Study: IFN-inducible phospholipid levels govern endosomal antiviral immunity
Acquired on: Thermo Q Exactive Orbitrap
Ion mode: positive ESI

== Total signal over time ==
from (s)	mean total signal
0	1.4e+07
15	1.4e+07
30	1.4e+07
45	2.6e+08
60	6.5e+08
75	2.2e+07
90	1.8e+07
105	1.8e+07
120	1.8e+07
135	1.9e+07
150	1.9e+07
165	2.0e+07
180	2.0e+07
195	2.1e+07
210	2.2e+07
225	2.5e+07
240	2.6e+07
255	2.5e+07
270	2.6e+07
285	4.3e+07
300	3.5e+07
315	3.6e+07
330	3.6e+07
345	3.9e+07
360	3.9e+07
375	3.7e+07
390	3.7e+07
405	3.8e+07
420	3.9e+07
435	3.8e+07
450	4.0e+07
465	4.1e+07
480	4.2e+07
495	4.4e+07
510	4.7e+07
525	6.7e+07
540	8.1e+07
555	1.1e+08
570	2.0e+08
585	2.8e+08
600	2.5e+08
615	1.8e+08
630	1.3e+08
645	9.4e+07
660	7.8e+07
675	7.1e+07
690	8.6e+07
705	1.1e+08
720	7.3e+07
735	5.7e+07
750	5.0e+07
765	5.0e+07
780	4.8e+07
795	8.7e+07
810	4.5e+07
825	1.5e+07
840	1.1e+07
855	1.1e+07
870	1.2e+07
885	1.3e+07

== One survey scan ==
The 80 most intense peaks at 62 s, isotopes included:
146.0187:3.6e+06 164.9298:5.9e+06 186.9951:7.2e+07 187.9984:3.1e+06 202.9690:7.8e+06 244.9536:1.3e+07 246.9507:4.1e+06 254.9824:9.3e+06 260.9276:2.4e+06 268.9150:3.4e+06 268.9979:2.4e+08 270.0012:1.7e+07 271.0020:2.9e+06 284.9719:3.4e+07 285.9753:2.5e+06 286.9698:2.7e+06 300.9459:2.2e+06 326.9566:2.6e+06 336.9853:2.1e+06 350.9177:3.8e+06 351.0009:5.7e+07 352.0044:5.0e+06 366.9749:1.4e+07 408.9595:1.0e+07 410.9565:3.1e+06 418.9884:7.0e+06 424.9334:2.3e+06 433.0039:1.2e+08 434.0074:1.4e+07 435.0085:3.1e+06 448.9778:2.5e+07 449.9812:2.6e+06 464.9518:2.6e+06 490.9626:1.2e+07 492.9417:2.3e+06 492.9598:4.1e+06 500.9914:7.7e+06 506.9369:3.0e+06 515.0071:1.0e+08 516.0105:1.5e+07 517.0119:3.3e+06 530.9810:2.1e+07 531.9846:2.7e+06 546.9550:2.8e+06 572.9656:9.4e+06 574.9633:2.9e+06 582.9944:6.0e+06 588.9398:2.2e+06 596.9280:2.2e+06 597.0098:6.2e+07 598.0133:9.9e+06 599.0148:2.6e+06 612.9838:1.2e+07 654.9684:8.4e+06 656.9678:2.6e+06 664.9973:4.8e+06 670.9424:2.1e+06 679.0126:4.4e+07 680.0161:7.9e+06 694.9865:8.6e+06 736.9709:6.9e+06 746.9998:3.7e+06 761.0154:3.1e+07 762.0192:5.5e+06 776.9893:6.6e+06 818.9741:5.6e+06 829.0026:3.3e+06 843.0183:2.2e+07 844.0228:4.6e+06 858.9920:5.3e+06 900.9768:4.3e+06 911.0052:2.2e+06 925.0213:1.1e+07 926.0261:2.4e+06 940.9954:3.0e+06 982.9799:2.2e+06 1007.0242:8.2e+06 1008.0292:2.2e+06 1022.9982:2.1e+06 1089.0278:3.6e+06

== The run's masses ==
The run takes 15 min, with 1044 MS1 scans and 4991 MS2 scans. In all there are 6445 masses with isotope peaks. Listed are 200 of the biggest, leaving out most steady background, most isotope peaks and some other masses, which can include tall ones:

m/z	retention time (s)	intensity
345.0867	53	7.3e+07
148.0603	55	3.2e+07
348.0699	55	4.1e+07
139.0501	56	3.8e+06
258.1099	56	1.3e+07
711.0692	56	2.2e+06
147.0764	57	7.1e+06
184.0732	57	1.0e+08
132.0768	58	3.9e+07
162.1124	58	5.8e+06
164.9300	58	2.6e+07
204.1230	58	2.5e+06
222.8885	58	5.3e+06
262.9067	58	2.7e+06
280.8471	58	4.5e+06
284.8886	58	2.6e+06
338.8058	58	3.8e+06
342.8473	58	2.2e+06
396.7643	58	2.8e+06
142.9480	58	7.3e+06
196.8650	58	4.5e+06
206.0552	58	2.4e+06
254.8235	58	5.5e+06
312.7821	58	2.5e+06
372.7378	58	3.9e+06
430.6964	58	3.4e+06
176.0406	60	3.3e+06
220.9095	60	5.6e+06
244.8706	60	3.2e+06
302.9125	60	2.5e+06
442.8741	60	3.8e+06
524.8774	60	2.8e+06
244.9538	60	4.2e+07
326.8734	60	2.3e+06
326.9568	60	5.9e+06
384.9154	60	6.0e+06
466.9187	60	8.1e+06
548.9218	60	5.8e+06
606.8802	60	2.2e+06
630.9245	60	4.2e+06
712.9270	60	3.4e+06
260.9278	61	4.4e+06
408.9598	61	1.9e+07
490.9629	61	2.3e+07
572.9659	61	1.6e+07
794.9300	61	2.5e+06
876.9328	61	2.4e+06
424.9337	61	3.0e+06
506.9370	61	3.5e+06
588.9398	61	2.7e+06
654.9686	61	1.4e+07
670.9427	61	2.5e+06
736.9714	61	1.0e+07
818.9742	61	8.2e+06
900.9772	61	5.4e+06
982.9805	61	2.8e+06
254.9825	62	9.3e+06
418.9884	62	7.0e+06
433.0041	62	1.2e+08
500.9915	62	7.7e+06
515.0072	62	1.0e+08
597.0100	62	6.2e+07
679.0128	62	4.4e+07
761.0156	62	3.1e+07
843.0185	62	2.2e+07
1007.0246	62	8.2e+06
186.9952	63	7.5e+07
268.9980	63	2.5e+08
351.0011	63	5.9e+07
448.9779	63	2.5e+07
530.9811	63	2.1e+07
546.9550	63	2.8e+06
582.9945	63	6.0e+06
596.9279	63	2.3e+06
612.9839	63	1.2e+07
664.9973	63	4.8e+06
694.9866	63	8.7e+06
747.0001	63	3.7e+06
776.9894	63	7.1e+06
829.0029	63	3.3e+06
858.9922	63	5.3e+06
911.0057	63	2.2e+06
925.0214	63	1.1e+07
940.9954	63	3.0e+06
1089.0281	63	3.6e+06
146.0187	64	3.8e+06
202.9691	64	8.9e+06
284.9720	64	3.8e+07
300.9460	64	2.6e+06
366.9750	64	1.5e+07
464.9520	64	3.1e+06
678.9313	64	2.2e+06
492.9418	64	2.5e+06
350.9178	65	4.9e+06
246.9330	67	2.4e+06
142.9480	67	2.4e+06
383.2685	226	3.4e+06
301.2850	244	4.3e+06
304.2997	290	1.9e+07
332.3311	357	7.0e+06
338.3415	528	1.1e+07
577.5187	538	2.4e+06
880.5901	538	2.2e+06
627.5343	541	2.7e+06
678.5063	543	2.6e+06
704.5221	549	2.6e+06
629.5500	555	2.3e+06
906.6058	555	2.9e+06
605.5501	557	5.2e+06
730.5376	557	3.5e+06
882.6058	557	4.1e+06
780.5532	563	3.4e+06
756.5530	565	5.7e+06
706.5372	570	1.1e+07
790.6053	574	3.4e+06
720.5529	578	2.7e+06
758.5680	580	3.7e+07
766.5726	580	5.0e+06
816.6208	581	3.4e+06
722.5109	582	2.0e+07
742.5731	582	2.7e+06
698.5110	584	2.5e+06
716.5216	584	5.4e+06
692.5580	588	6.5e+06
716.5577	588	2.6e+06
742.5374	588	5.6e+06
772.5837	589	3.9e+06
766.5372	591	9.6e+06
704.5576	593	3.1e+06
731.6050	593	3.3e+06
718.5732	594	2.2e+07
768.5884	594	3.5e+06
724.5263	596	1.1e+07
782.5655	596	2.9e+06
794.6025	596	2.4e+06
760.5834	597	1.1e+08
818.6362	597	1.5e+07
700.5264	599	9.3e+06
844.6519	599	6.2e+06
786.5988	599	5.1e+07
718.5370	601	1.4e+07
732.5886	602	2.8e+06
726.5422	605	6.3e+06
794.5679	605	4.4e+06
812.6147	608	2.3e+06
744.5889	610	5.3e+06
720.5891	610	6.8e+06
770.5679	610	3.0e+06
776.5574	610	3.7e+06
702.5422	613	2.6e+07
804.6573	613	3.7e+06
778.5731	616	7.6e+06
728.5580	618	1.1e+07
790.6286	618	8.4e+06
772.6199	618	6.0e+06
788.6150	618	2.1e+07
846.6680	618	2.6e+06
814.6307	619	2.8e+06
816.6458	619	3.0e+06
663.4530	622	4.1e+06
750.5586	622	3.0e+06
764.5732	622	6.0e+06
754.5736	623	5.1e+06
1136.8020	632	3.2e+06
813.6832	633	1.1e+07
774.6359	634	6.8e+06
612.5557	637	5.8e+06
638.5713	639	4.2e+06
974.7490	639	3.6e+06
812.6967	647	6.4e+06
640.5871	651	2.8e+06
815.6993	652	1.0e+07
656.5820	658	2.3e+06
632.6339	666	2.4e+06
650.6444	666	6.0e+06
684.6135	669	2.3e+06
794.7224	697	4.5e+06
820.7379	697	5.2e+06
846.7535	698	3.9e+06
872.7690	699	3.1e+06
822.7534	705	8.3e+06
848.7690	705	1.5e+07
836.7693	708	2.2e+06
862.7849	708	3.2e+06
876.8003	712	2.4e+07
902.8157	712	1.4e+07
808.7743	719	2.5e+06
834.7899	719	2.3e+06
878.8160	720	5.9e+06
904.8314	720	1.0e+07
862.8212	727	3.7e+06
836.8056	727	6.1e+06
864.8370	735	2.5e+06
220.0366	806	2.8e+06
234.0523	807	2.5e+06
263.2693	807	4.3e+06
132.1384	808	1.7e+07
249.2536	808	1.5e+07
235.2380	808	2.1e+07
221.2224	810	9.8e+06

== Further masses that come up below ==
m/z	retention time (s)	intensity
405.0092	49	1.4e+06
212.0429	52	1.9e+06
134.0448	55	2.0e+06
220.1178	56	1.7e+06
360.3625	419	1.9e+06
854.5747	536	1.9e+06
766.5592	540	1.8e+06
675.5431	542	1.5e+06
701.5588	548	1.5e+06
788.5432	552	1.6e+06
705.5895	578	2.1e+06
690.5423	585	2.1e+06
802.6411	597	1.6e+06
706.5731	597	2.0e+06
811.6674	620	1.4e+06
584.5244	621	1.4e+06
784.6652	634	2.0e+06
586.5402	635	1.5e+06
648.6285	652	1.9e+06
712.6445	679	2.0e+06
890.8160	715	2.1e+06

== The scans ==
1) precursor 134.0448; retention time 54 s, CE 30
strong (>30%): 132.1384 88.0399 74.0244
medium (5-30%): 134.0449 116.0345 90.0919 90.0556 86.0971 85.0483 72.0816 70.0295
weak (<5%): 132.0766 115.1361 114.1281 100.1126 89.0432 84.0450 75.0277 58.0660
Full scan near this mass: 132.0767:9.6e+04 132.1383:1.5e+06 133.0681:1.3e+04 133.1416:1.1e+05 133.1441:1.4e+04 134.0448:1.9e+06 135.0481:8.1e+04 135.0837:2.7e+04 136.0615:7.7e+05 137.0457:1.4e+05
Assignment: Tentatively Aspartic acid, NC(CC(=O)O)C(=O)O (C4H7NO4, [M+H]+). Likely class: Carboxylic acids and derivatives.
Peaks:
  70.0295: C3H4NO+
  74.0244: C2H4NO2+
  88.0399: C3H6NO2+
  90.0556: C3H8NO2+
  116.0345: C4H6NO3+
  134.0449: C4H8NO4+ (precursor)
Candidates for C4H7NO4 [M+H]+, with the chance of each:
  Aspartic acid, NC(CC(=O)O)C(=O)O (0.53)
  something else (0.47)

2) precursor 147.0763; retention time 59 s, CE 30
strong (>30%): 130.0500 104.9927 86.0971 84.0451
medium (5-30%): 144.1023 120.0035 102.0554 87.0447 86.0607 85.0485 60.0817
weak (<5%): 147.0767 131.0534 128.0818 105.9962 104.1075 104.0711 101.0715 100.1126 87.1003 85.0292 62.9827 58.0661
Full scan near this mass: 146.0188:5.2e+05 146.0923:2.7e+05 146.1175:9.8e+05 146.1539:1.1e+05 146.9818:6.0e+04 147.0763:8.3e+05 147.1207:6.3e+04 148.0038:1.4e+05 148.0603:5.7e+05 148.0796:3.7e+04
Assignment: Likely Glutamine, NC(=O)CCC(N)C(=O)O (C5H10N2O3, [M+H]+). Likely class: Carboxylic acids and derivatives.
Peaks:
  60.0817: C3H10N+
  84.0451: C4H6NO+
  86.0607: C4H8NO+
  87.0447: C4H7O2+
  102.0554: C4H8NO2+
  130.0500: C5H8NO3+
  147.0767: C5H11N2O3+ (precursor)
Candidates for C5H10N2O3 [M+H]+, with the chance of each:
  Glutamine, NC(=O)CCC(N)C(=O)O (0.80)
  [(1R)-1,4-diamino-4-oxobutyl] formate, NC(=O)CCC(N)OC=O (0.03)
  something else (0.17)

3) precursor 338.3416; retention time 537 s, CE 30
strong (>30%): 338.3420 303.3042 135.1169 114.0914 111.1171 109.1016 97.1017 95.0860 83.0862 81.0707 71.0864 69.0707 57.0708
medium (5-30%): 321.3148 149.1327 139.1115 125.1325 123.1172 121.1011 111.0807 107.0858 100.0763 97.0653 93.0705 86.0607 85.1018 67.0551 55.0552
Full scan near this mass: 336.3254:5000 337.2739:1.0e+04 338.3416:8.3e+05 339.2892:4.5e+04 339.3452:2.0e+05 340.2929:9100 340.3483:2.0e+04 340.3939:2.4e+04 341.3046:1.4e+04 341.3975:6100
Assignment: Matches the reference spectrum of FA 22:1 amide: C22H43NO, ion [M+H]+. The chain is known only by its carbons and double bonds. Compound class: fatty acid amide.
Peaks:
  55.0552: C4H7+
  57.0708: C4H9+
  67.0551: C5H7+
  69.0707: C5H9+
  71.0864: C5H11+
  81.0707: C6H9+
  83.0862: C6H11+
  85.1018: C6H13+
  86.0607: C4H8NO+
  93.0705: C7H9+
  95.0860: C7H11+
  97.0653: C6H9O+
  97.1017: C7H13+
  100.0763: C5H10NO+
  107.0858: C8H11+
  109.1016: C8H13+
  111.0807: C7H11O+
  111.1171: C8H15+
  114.0914: C6H12NO+
  121.1011: C9H13+
  123.1172: C9H15+
  125.1325: C9H17+
  135.1169: C10H15+
  139.1115: C9H15O+
  149.1327: C11H17+
  338.3420: C22H44NO+ (precursor)

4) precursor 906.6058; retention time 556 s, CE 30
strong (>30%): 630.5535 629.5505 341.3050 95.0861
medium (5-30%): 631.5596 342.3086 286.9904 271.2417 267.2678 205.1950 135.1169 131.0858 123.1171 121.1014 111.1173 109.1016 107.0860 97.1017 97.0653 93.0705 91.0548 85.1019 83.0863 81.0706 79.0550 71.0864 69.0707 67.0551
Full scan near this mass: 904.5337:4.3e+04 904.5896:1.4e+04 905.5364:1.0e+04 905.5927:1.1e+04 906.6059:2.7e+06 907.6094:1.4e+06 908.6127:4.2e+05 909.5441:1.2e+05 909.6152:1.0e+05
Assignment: Fragments are those of a phosphatidylinositol. Mass fits PI 38:3, C47H85O13P, as [M+NH4]+. Sum composition; the individual chains are not resolved.
Peaks:
  67.0551: C5H7+
  69.0707: C5H9+
  71.0864: C5H11+
  79.0550: C6H7+
  81.0706: C6H9+
  83.0863: C6H11+
  85.1019: C6H13+
  91.0548: C7H7+
  93.0705: C7H9+
  95.0861: C7H11+
  97.0653: C6H9O+
  97.1017: C7H13+
  107.0860: C8H11+
  109.1016: C8H13+
  111.1173: C8H15+
  121.1014: C9H13+
  123.1171: C9H15+
  131.0858: C10H11+
  135.1169: C10H15+
  205.1950: C15H25+

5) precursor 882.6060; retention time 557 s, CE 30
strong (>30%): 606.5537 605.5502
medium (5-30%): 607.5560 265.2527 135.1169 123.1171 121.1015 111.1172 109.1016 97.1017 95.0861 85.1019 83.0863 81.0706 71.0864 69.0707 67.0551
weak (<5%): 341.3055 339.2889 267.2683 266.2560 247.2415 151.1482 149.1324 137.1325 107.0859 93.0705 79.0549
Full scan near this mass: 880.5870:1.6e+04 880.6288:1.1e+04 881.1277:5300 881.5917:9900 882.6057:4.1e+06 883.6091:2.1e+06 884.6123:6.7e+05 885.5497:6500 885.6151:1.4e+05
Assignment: PI 36:1, C45H85O13P, [M+NH4]+; phosphatidylinositol by its class-specific fragments. Only the total of carbons and double bonds is known.
Peaks:
  67.0551: C5H7+
  69.0707: C5H9+
  71.0864: C5H11+
  81.0706: C6H9+
  83.0863: C6H11+
  85.1019: C6H13+
  95.0861: C7H11+
  97.1017: C7H13+
  109.1016: C8H13+
  111.1172: C8H15+
  121.1015: C9H13+
  123.1171: C9H15+
  135.1169: C10H15+
  265.2527: C18H33O+

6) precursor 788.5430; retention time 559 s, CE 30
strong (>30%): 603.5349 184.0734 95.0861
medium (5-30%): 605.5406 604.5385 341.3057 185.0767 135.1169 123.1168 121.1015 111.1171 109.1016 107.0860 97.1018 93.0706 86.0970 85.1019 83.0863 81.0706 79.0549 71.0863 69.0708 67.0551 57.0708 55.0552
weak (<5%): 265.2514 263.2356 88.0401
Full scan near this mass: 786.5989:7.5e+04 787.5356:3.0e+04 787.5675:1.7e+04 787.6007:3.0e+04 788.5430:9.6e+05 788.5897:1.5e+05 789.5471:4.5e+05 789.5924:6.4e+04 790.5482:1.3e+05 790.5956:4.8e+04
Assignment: phosphatidylserine; PS 36:2; C42H78NO10P; [M+H]+.
Peaks:
  55.0552: C4H7+
  57.0708: C4H9+
  67.0551: C5H7+
  69.0708: C5H9+
  71.0863: C5H11+
  79.0549: C6H7+
  81.0706: C6H9+
  83.0863: C6H11+
  85.1019: C6H13+
  88.0401: C3H6NO2+
  93.0706: C7H9+
  95.0861: C7H11+
  97.1018: C7H13+
  107.0860: C8H11+
  109.1016: C8H13+
  111.1171: C8H15+
  121.1015: C9H13+
  123.1168: C9H15+
  135.1169: C10H15+
  341.3057: C21H41O3+

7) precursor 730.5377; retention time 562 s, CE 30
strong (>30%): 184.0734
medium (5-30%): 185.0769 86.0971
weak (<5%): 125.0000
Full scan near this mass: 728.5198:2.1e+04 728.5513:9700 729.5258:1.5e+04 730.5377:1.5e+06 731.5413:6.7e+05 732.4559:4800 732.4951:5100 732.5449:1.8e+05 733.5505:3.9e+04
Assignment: PC 32:2, C40H76NO8P, [M+H]+; phosphatidylcholine by its class-specific fragments.
Peaks:
  86.0971: C5H12N+
  184.0734: C5H15NO4P+

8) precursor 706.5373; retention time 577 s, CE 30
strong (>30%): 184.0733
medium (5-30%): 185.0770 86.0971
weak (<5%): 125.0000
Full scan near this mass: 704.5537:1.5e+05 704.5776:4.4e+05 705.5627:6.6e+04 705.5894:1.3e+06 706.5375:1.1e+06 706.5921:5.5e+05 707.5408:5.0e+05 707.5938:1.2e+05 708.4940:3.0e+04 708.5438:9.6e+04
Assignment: Level 3: PC 30:0 | C38H76NO8P | [M+H]+.
Peaks:
  86.0971: C5H12N+
  184.0733: C5H15NO4P+

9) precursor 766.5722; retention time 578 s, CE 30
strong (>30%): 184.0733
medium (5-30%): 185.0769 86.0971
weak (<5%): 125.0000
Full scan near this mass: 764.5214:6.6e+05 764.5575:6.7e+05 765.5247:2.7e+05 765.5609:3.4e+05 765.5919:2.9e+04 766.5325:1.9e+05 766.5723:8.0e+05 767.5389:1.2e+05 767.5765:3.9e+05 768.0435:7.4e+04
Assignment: Lipid: PC O-36:5 (C44H80NO7P, [M+H]+). Only the total of carbons and double bonds is known.
Peaks:
  86.0971: C5H12N+
  125.0000: C2H6O4P+
  184.0733: C5H15NO4P+

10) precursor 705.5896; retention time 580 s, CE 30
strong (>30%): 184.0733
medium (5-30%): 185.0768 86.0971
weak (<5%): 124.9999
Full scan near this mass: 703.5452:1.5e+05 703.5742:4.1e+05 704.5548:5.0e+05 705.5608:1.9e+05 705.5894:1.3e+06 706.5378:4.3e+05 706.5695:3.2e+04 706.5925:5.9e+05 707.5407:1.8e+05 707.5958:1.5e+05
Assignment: Fragments are those of a sphingomyelin. Mass fits SM 34:0;O2, C39H81N2O6P, as [M+H]+.
Peaks:
  86.0971: C5H12N+
  184.0733: C5H15NO4P+

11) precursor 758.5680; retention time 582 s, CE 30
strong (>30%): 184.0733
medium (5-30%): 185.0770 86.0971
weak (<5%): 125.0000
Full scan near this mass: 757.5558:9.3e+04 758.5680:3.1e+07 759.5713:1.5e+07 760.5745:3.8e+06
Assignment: phosphatidylcholine; PC 34:2; C42H80NO8P; [M+H]+.
Peaks:
  86.0971: C5H12N+
  184.0733: C5H15NO4P+

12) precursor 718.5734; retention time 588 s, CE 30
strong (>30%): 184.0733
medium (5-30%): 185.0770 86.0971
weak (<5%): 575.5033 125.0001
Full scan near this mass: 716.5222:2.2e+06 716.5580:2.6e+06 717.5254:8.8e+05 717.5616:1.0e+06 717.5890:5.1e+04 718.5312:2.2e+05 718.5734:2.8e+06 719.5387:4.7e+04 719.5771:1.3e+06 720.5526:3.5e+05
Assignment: [M+H]+ of PC O-32:1, C40H80NO7P (rule-based lipid annotation).
Peaks:
  86.0971: C5H12N+
  184.0733: C5H15NO4P+

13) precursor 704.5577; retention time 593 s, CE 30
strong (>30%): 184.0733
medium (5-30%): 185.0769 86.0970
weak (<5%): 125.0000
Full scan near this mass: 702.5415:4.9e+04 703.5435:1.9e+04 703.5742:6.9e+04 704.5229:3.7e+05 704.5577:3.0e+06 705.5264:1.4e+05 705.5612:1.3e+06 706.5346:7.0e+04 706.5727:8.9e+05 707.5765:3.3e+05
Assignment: Level 3: PC O-31:1 | C39H78NO7P | [M+H]+. Sum composition; the individual chains are not resolved.
Peaks:
  86.0970: C5H12N+
  184.0733: C5H15NO4P+

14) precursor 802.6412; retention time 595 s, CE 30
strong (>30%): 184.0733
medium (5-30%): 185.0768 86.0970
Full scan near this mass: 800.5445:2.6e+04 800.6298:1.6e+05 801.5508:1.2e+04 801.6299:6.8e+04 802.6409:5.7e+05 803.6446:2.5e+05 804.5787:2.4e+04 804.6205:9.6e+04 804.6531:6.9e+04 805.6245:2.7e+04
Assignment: A weak lead: SM 39:3;O3, C44H85N2O7P, [M+NH4]+.
Peaks:
  86.0970: C5H12N+

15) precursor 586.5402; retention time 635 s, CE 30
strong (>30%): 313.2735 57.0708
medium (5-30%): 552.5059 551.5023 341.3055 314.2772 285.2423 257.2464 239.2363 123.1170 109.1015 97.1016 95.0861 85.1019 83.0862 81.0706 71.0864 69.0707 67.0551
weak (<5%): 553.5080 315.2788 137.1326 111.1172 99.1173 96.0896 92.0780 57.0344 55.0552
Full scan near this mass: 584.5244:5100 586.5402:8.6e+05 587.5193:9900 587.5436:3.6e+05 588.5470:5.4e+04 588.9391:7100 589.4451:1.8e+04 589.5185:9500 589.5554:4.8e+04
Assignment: The fragments point to diacylglycerol: DG 16:0_16:0, C35H68O5, [M+NH4]+.
Peaks:
  57.0344: C3H5O+
  57.0708: C4H9+
  67.0551: C5H7+
  69.0707: C5H9+
  71.0864: C5H11+
  81.0706: C6H9+
  83.0862: C6H11+
  85.1019: C6H13+
  95.0861: C7H11+
  97.1016: C7H13+
  109.1015: C8H13+
  123.1170: C9H15+
  341.3055: C21H41O3+

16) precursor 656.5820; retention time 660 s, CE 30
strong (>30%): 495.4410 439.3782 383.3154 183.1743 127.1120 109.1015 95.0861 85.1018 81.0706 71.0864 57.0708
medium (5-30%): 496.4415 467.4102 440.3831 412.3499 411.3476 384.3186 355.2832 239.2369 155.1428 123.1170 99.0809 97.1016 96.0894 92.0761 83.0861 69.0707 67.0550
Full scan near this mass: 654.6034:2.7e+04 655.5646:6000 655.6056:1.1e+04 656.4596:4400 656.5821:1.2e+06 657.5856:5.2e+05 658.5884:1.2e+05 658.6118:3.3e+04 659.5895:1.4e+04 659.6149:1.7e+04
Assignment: Level 3: TG 36:0 | C39H74O6 | [M+NH4]+.
Peaks:
  57.0708: C4H9+
  67.0550: C5H7+
  69.0707: C5H9+
  71.0864: C5H11+
  81.0706: C6H9+
  83.0861: C6H11+
  85.1018: C6H13+
  95.0861: C7H11+
  97.1016: C7H13+
  99.0809: C6H11O+
  109.1015: C8H13+
  123.1170: C9H15+
  127.1120: C8H15O+
  155.1428: C10H19O+
  183.1743: C12H23O+
  411.3476: C25H47O4+
  467.4102: C29H55O4+

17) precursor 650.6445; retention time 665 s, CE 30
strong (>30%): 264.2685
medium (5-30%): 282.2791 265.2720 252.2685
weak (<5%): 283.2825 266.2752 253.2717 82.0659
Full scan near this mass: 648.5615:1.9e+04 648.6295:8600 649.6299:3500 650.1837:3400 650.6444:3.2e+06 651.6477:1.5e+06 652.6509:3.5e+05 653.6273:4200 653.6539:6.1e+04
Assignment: [M+H]+ of Cer 18:1;O2/24:0, C42H83NO3 (rule-based lipid annotation).

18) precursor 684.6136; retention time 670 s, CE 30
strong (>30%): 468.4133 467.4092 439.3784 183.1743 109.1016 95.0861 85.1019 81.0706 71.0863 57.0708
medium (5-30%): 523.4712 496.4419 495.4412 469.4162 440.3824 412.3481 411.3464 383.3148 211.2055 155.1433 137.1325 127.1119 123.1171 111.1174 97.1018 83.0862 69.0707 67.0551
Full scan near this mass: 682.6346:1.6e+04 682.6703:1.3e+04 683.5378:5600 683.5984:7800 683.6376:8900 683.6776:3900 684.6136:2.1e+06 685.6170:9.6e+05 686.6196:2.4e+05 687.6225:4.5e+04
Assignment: [M+NH4]+ of TG 38:0, C41H78O6 (rule-based lipid annotation).
Peaks:
  57.0708: C4H9+
  67.0551: C5H7+
  69.0707: C5H9+
  71.0863: C5H11+
  81.0706: C6H9+
  83.0862: C6H11+
  85.1019: C6H13+
  95.0861: C7H11+
  97.1018: C7H13+
  109.1016: C8H13+
  111.1174: C8H15+
  123.1171: C9H15+
  127.1119: C8H15O+
  137.1325: C10H17+
  155.1433: C10H19O+
  183.1743: C12H23O+
  495.4412: C31H59O4+

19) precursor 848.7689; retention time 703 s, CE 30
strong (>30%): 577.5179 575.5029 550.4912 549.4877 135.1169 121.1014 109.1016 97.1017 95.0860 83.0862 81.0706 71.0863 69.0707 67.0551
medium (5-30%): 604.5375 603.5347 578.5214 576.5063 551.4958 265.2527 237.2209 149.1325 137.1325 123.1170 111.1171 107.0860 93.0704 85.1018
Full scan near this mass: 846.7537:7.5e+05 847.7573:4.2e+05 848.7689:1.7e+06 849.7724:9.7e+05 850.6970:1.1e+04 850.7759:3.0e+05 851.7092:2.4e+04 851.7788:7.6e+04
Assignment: Lipid: TG 50:2 (C53H98O6, [M+NH4]+). Only the total of carbons and double bonds is known.
Peaks:
  67.0551: C5H7+
  69.0707: C5H9+
  71.0863: C5H11+
  81.0706: C6H9+
  83.0862: C6H11+
  85.1018: C6H13+
  93.0704: C7H9+
  95.0860: C7H11+
  97.1017: C7H13+
  107.0860: C8H11+
  109.1016: C8H13+
  111.1171: C8H15+
  121.1014: C9H13+
  123.1170: C9H15+
  135.1169: C10H15+
  137.1325: C10H17+
  149.1325: C11H17+
  265.2527: C18H33O+

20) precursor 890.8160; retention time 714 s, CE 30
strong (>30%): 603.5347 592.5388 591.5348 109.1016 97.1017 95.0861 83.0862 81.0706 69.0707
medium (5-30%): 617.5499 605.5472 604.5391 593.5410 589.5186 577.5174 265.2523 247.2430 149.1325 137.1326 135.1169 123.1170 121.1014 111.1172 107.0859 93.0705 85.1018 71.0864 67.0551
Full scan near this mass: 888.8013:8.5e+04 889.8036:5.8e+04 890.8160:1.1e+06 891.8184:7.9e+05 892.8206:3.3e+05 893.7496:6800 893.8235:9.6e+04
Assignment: Lipid: TG 53:2 (C56H104O6, [M+NH4]+).
Peaks:
  67.0551: C5H7+
  69.0707: C5H9+
  71.0864: C5H11+
  81.0706: C6H9+
  83.0862: C6H11+
  85.1018: C6H13+
  93.0705: C7H9+
  95.0861: C7H11+
  97.1017: C7H13+
  107.0859: C8H11+
  109.1016: C8H13+
  111.1172: C8H15+
  121.1014: C9H13+
  123.1170: C9H15+
  135.1169: C10H15+
  137.1326: C10H17+
  149.1325: C11H17+
  247.2430: C18H31+

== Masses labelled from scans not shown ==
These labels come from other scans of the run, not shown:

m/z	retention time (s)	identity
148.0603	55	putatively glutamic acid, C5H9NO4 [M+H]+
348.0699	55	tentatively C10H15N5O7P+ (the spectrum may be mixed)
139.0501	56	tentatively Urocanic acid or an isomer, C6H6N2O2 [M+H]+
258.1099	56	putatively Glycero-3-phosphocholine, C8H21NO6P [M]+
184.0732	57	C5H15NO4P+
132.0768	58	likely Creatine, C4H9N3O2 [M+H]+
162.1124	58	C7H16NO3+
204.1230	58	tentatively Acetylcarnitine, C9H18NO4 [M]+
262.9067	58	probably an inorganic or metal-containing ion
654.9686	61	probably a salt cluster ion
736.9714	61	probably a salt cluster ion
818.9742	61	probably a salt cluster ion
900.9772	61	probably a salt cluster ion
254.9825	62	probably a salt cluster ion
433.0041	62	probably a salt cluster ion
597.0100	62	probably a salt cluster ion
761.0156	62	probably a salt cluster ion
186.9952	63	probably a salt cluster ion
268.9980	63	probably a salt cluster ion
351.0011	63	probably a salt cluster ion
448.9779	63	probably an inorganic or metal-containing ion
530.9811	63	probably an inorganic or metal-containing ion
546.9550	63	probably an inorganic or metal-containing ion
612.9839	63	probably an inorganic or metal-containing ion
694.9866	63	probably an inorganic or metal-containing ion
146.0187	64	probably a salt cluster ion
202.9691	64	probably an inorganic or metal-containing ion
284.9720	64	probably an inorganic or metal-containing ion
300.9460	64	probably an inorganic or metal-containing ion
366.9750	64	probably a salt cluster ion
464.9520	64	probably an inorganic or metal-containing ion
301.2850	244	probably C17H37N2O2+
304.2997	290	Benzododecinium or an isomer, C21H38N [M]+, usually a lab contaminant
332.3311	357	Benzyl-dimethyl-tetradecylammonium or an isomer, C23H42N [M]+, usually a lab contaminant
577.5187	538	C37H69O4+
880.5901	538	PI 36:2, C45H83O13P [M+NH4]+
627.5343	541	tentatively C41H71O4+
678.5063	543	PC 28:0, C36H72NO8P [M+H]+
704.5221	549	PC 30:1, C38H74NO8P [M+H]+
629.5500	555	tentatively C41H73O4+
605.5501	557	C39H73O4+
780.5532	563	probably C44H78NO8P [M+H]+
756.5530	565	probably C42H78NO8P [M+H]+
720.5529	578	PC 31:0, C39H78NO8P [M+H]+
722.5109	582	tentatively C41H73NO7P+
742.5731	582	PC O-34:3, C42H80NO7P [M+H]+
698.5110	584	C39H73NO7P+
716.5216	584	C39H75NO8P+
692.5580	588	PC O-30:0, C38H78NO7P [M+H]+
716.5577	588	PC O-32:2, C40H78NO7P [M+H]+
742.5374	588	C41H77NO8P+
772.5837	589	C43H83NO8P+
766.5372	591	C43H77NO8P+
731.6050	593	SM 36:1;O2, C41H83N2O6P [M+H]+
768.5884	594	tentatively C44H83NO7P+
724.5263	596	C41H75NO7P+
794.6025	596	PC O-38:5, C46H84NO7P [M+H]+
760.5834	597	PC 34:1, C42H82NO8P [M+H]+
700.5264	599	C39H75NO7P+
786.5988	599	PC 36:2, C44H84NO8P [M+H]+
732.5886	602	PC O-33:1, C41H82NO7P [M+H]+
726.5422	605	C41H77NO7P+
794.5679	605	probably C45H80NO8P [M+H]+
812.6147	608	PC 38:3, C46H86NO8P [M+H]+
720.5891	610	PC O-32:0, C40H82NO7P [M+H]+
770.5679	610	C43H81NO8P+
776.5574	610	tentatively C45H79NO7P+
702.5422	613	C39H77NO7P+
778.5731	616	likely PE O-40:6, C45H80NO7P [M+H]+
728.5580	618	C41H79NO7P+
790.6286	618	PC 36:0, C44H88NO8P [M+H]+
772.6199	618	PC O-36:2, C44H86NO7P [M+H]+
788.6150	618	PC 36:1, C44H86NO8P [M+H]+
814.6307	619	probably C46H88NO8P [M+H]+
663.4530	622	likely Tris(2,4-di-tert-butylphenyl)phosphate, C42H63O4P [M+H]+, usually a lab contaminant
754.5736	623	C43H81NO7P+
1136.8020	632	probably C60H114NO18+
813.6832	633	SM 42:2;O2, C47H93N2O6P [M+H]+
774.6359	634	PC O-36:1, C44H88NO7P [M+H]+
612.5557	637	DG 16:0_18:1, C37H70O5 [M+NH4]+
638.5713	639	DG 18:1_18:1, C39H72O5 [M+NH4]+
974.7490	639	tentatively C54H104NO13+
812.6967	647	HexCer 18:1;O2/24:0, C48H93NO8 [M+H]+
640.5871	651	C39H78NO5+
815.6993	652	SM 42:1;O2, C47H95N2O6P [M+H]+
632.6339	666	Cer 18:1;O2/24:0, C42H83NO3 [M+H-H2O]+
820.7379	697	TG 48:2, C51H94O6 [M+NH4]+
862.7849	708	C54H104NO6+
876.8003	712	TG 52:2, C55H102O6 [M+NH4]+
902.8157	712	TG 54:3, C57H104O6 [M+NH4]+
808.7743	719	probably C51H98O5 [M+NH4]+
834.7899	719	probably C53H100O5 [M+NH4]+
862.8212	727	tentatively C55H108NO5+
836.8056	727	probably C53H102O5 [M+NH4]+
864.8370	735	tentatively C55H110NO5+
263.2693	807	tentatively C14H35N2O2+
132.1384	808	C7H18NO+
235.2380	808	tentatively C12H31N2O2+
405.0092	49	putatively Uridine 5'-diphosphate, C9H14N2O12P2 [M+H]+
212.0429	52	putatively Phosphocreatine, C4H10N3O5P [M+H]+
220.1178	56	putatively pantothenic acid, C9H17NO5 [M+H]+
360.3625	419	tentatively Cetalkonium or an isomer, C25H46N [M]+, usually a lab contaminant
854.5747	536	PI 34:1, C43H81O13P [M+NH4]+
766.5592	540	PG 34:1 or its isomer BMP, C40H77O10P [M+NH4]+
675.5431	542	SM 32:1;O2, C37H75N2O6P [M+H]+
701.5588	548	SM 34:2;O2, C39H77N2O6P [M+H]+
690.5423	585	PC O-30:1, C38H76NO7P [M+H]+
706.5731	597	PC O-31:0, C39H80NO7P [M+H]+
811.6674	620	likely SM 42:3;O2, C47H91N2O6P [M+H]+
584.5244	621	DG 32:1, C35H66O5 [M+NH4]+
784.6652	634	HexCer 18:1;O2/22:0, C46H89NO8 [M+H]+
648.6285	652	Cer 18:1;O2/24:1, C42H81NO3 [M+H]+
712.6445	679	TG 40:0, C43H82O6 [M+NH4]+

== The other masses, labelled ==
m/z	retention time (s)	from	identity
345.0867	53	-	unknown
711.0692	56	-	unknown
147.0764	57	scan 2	likely Glutamine, C5H10N2O3 [M+H]+
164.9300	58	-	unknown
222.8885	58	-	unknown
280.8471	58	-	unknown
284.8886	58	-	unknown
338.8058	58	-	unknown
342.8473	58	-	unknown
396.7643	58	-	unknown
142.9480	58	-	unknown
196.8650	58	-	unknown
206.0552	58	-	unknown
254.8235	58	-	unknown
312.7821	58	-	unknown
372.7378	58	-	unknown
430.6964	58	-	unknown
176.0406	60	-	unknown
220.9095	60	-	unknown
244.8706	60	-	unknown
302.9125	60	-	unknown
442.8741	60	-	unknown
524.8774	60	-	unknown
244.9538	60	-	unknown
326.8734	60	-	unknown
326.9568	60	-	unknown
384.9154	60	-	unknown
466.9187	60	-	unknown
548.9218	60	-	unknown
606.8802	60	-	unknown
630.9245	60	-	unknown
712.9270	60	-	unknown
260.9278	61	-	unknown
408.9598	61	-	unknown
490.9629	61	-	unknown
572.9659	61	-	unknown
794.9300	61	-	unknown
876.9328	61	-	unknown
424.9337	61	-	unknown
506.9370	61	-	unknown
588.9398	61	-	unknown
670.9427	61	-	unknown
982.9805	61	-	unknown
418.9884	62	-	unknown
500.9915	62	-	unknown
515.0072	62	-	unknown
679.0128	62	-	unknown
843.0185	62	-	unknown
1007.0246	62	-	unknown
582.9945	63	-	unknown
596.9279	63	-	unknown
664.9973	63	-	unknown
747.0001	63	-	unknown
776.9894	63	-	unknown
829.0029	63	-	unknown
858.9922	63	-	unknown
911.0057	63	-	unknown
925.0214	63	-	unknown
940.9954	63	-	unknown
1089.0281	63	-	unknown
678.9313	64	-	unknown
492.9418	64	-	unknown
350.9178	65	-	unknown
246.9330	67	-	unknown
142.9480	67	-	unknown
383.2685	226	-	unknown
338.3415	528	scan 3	putatively FA 22:1 amide, C22H43NO [M+H]+, usually a lab contaminant
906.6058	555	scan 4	PI 38:3, C47H85O13P [M+NH4]+
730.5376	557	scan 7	PC 32:2, C40H76NO8P [M+H]+
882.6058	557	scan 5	PI 36:1, C45H85O13P [M+NH4]+
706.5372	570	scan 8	PC 30:0, C38H76NO8P [M+H]+
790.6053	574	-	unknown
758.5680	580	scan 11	PC 34:2, C42H80NO8P [M+H]+
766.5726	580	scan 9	PC O-36:5, C44H80NO7P [M+H]+
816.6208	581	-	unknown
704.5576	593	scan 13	PC O-31:1, C39H78NO7P [M+H]+
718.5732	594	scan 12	PC O-32:1, C40H80NO7P [M+H]+
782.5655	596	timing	probably [M+Na]+ of the molecule that gives 760.5834 (PC 34:1)
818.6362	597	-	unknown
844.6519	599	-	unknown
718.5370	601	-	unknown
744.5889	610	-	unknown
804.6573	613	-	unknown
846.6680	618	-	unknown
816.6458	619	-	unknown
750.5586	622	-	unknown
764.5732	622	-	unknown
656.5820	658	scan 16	TG 36:0, C39H74O6 [M+NH4]+
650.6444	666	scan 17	Cer 18:1;O2/24:0, C42H83NO3 [M+H]+
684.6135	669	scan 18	TG 38:0, C41H78O6 [M+NH4]+
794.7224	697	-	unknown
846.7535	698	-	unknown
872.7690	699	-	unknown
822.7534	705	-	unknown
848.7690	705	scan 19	TG 50:2, C53H98O6 [M+NH4]+
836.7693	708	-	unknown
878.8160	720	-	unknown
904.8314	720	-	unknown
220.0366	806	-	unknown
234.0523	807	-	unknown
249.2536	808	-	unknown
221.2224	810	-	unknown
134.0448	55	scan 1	tentatively Aspartic acid, C4H7NO4 [M+H]+
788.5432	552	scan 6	PS 36:2, C42H78NO10P [M+H]+
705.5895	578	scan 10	SM 34:0;O2, C39H81N2O6P [M+H]+
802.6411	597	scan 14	tentatively SM 39:3;O3, C44H85N2O7P [M+NH4]+
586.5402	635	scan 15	DG 16:0_16:0, C35H68O5 [M+NH4]+
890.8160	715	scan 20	TG 53:2, C56H104O6 [M+NH4]+

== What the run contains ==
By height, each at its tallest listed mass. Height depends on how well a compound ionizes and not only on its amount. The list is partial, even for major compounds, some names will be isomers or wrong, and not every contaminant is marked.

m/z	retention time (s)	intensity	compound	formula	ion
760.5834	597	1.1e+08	PC 34:1	C42H82NO8P	[M+H]+
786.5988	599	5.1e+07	PC 36:2	C44H84NO8P	[M+H]+
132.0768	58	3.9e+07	likely Creatine	C4H9N3O2	[M+H]+
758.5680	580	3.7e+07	PC 34:2	C42H80NO8P	[M+H]+
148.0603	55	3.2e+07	putatively glutamic acid	C5H9NO4	[M+H]+
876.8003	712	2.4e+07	TG 52:2	C55H102O6	[M+NH4]+
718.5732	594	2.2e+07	PC O-32:1	C40H80NO7P	[M+H]+
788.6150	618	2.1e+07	PC 36:1	C44H86NO8P	[M+H]+
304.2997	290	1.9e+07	Benzododecinium or an isomer, usually a lab contaminant	C21H38N	[M]+
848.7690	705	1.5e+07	TG 50:2	C53H98O6	[M+NH4]+
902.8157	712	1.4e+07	TG 54:3	C57H104O6	[M+NH4]+
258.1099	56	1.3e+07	putatively Glycero-3-phosphocholine	C8H21NO6P	[M]+
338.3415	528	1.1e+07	putatively FA 22:1 amide, usually a lab contaminant	C22H43NO	[M+H]+
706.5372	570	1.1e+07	PC 30:0	C38H76NO8P	[M+H]+
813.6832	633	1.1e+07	SM 42:2;O2	C47H93N2O6P	[M+H]+
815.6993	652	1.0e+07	SM 42:1;O2	C47H95N2O6P	[M+H]+
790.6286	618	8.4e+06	PC 36:0	C44H88NO8P	[M+H]+
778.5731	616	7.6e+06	likely PE O-40:6	C45H80NO7P	[M+H]+
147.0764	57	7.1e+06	likely Glutamine	C5H10N2O3	[M+H]+
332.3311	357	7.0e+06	Benzyl-dimethyl-tetradecylammonium or an isomer, usually a lab contaminant	C23H42N	[M]+
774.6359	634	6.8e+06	PC O-36:1	C44H88NO7P	[M+H]+
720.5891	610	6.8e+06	PC O-32:0	C40H82NO7P	[M+H]+
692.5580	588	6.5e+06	PC O-30:0	C38H78NO7P	[M+H]+
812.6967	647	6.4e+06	HexCer 18:1;O2/24:0	C48H93NO8	[M+H]+
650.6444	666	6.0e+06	Cer 18:1;O2/24:0	C42H83NO3	[M+H]+
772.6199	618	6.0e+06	PC O-36:2	C44H86NO7P	[M+H]+
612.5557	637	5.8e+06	DG 16:0_18:1	C37H70O5	[M+NH4]+
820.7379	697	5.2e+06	TG 48:2	C51H94O6	[M+NH4]+
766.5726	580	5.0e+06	PC O-36:5	C44H80NO7P	[M+H]+
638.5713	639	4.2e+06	DG 18:1_18:1	C39H72O5	[M+NH4]+
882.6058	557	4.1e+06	PI 36:1	C45H85O13P	[M+NH4]+
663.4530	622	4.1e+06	likely Tris(2,4-di-tert-butylphenyl)phosphate, usually a lab contaminant	C42H63O4P	[M+H]+
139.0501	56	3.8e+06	tentatively Urocanic acid or an isomer	C6H6N2O2	[M+H]+
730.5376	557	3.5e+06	PC 32:2	C40H76NO8P	[M+H]+
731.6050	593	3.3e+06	SM 36:1;O2	C41H83N2O6P	[M+H]+
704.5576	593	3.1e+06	PC O-31:1	C39H78NO7P	[M+H]+
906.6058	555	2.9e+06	PI 38:3	C47H85O13P	[M+NH4]+
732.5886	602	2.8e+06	PC O-33:1	C41H82NO7P	[M+H]+
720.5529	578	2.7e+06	PC 31:0	C39H78NO8P	[M+H]+
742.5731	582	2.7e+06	PC O-34:3	C42H80NO7P	[M+H]+
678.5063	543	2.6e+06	PC 28:0	C36H72NO8P	[M+H]+
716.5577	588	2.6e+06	PC O-32:2	C40H78NO7P	[M+H]+
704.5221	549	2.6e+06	PC 30:1	C38H74NO8P	[M+H]+
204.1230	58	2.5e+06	tentatively Acetylcarnitine	C9H18NO4	[M]+
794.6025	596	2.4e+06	PC O-38:5	C46H84NO7P	[M+H]+
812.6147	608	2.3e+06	PC 38:3	C46H86NO8P	[M+H]+
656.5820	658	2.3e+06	TG 36:0	C39H74O6	[M+NH4]+
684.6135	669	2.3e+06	TG 38:0	C41H78O6	[M+NH4]+
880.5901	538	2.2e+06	PI 36:2	C45H83O13P	[M+NH4]+
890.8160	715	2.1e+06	TG 53:2	C56H104O6	[M+NH4]+
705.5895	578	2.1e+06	SM 34:0;O2	C39H81N2O6P	[M+H]+
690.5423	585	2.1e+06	PC O-30:1	C38H76NO7P	[M+H]+
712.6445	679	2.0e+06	TG 40:0	C43H82O6	[M+NH4]+
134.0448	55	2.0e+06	tentatively Aspartic acid	C4H7NO4	[M+H]+
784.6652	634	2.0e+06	HexCer 18:1;O2/22:0	C46H89NO8	[M+H]+
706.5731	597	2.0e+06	PC O-31:0	C39H80NO7P	[M+H]+
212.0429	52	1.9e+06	putatively Phosphocreatine	C4H10N3O5P	[M+H]+
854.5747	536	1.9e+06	PI 34:1	C43H81O13P	[M+NH4]+
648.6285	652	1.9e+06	Cer 18:1;O2/24:1	C42H81NO3	[M+H]+
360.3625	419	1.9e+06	tentatively Cetalkonium or an isomer, usually a lab contaminant	C25H46N	[M]+
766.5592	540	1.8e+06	PG 34:1 or its isomer BMP	C40H77O10P	[M+NH4]+
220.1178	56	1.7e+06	putatively pantothenic acid	C9H17NO5	[M+H]+
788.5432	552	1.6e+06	PS 36:2	C42H78NO10P	[M+H]+
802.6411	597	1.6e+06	tentatively SM 39:3;O3	C44H85N2O7P	[M+NH4]+
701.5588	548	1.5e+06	SM 34:2;O2	C39H77N2O6P	[M+H]+
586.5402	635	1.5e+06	DG 16:0_16:0	C35H68O5	[M+NH4]+
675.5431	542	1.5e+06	SM 32:1;O2	C37H75N2O6P	[M+H]+
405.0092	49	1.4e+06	putatively Uridine 5'-diphosphate	C9H14N2O12P2	[M+H]+
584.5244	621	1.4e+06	DG 32:1	C35H66O5	[M+NH4]+
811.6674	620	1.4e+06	likely SM 42:3;O2	C47H91N2O6P	[M+H]+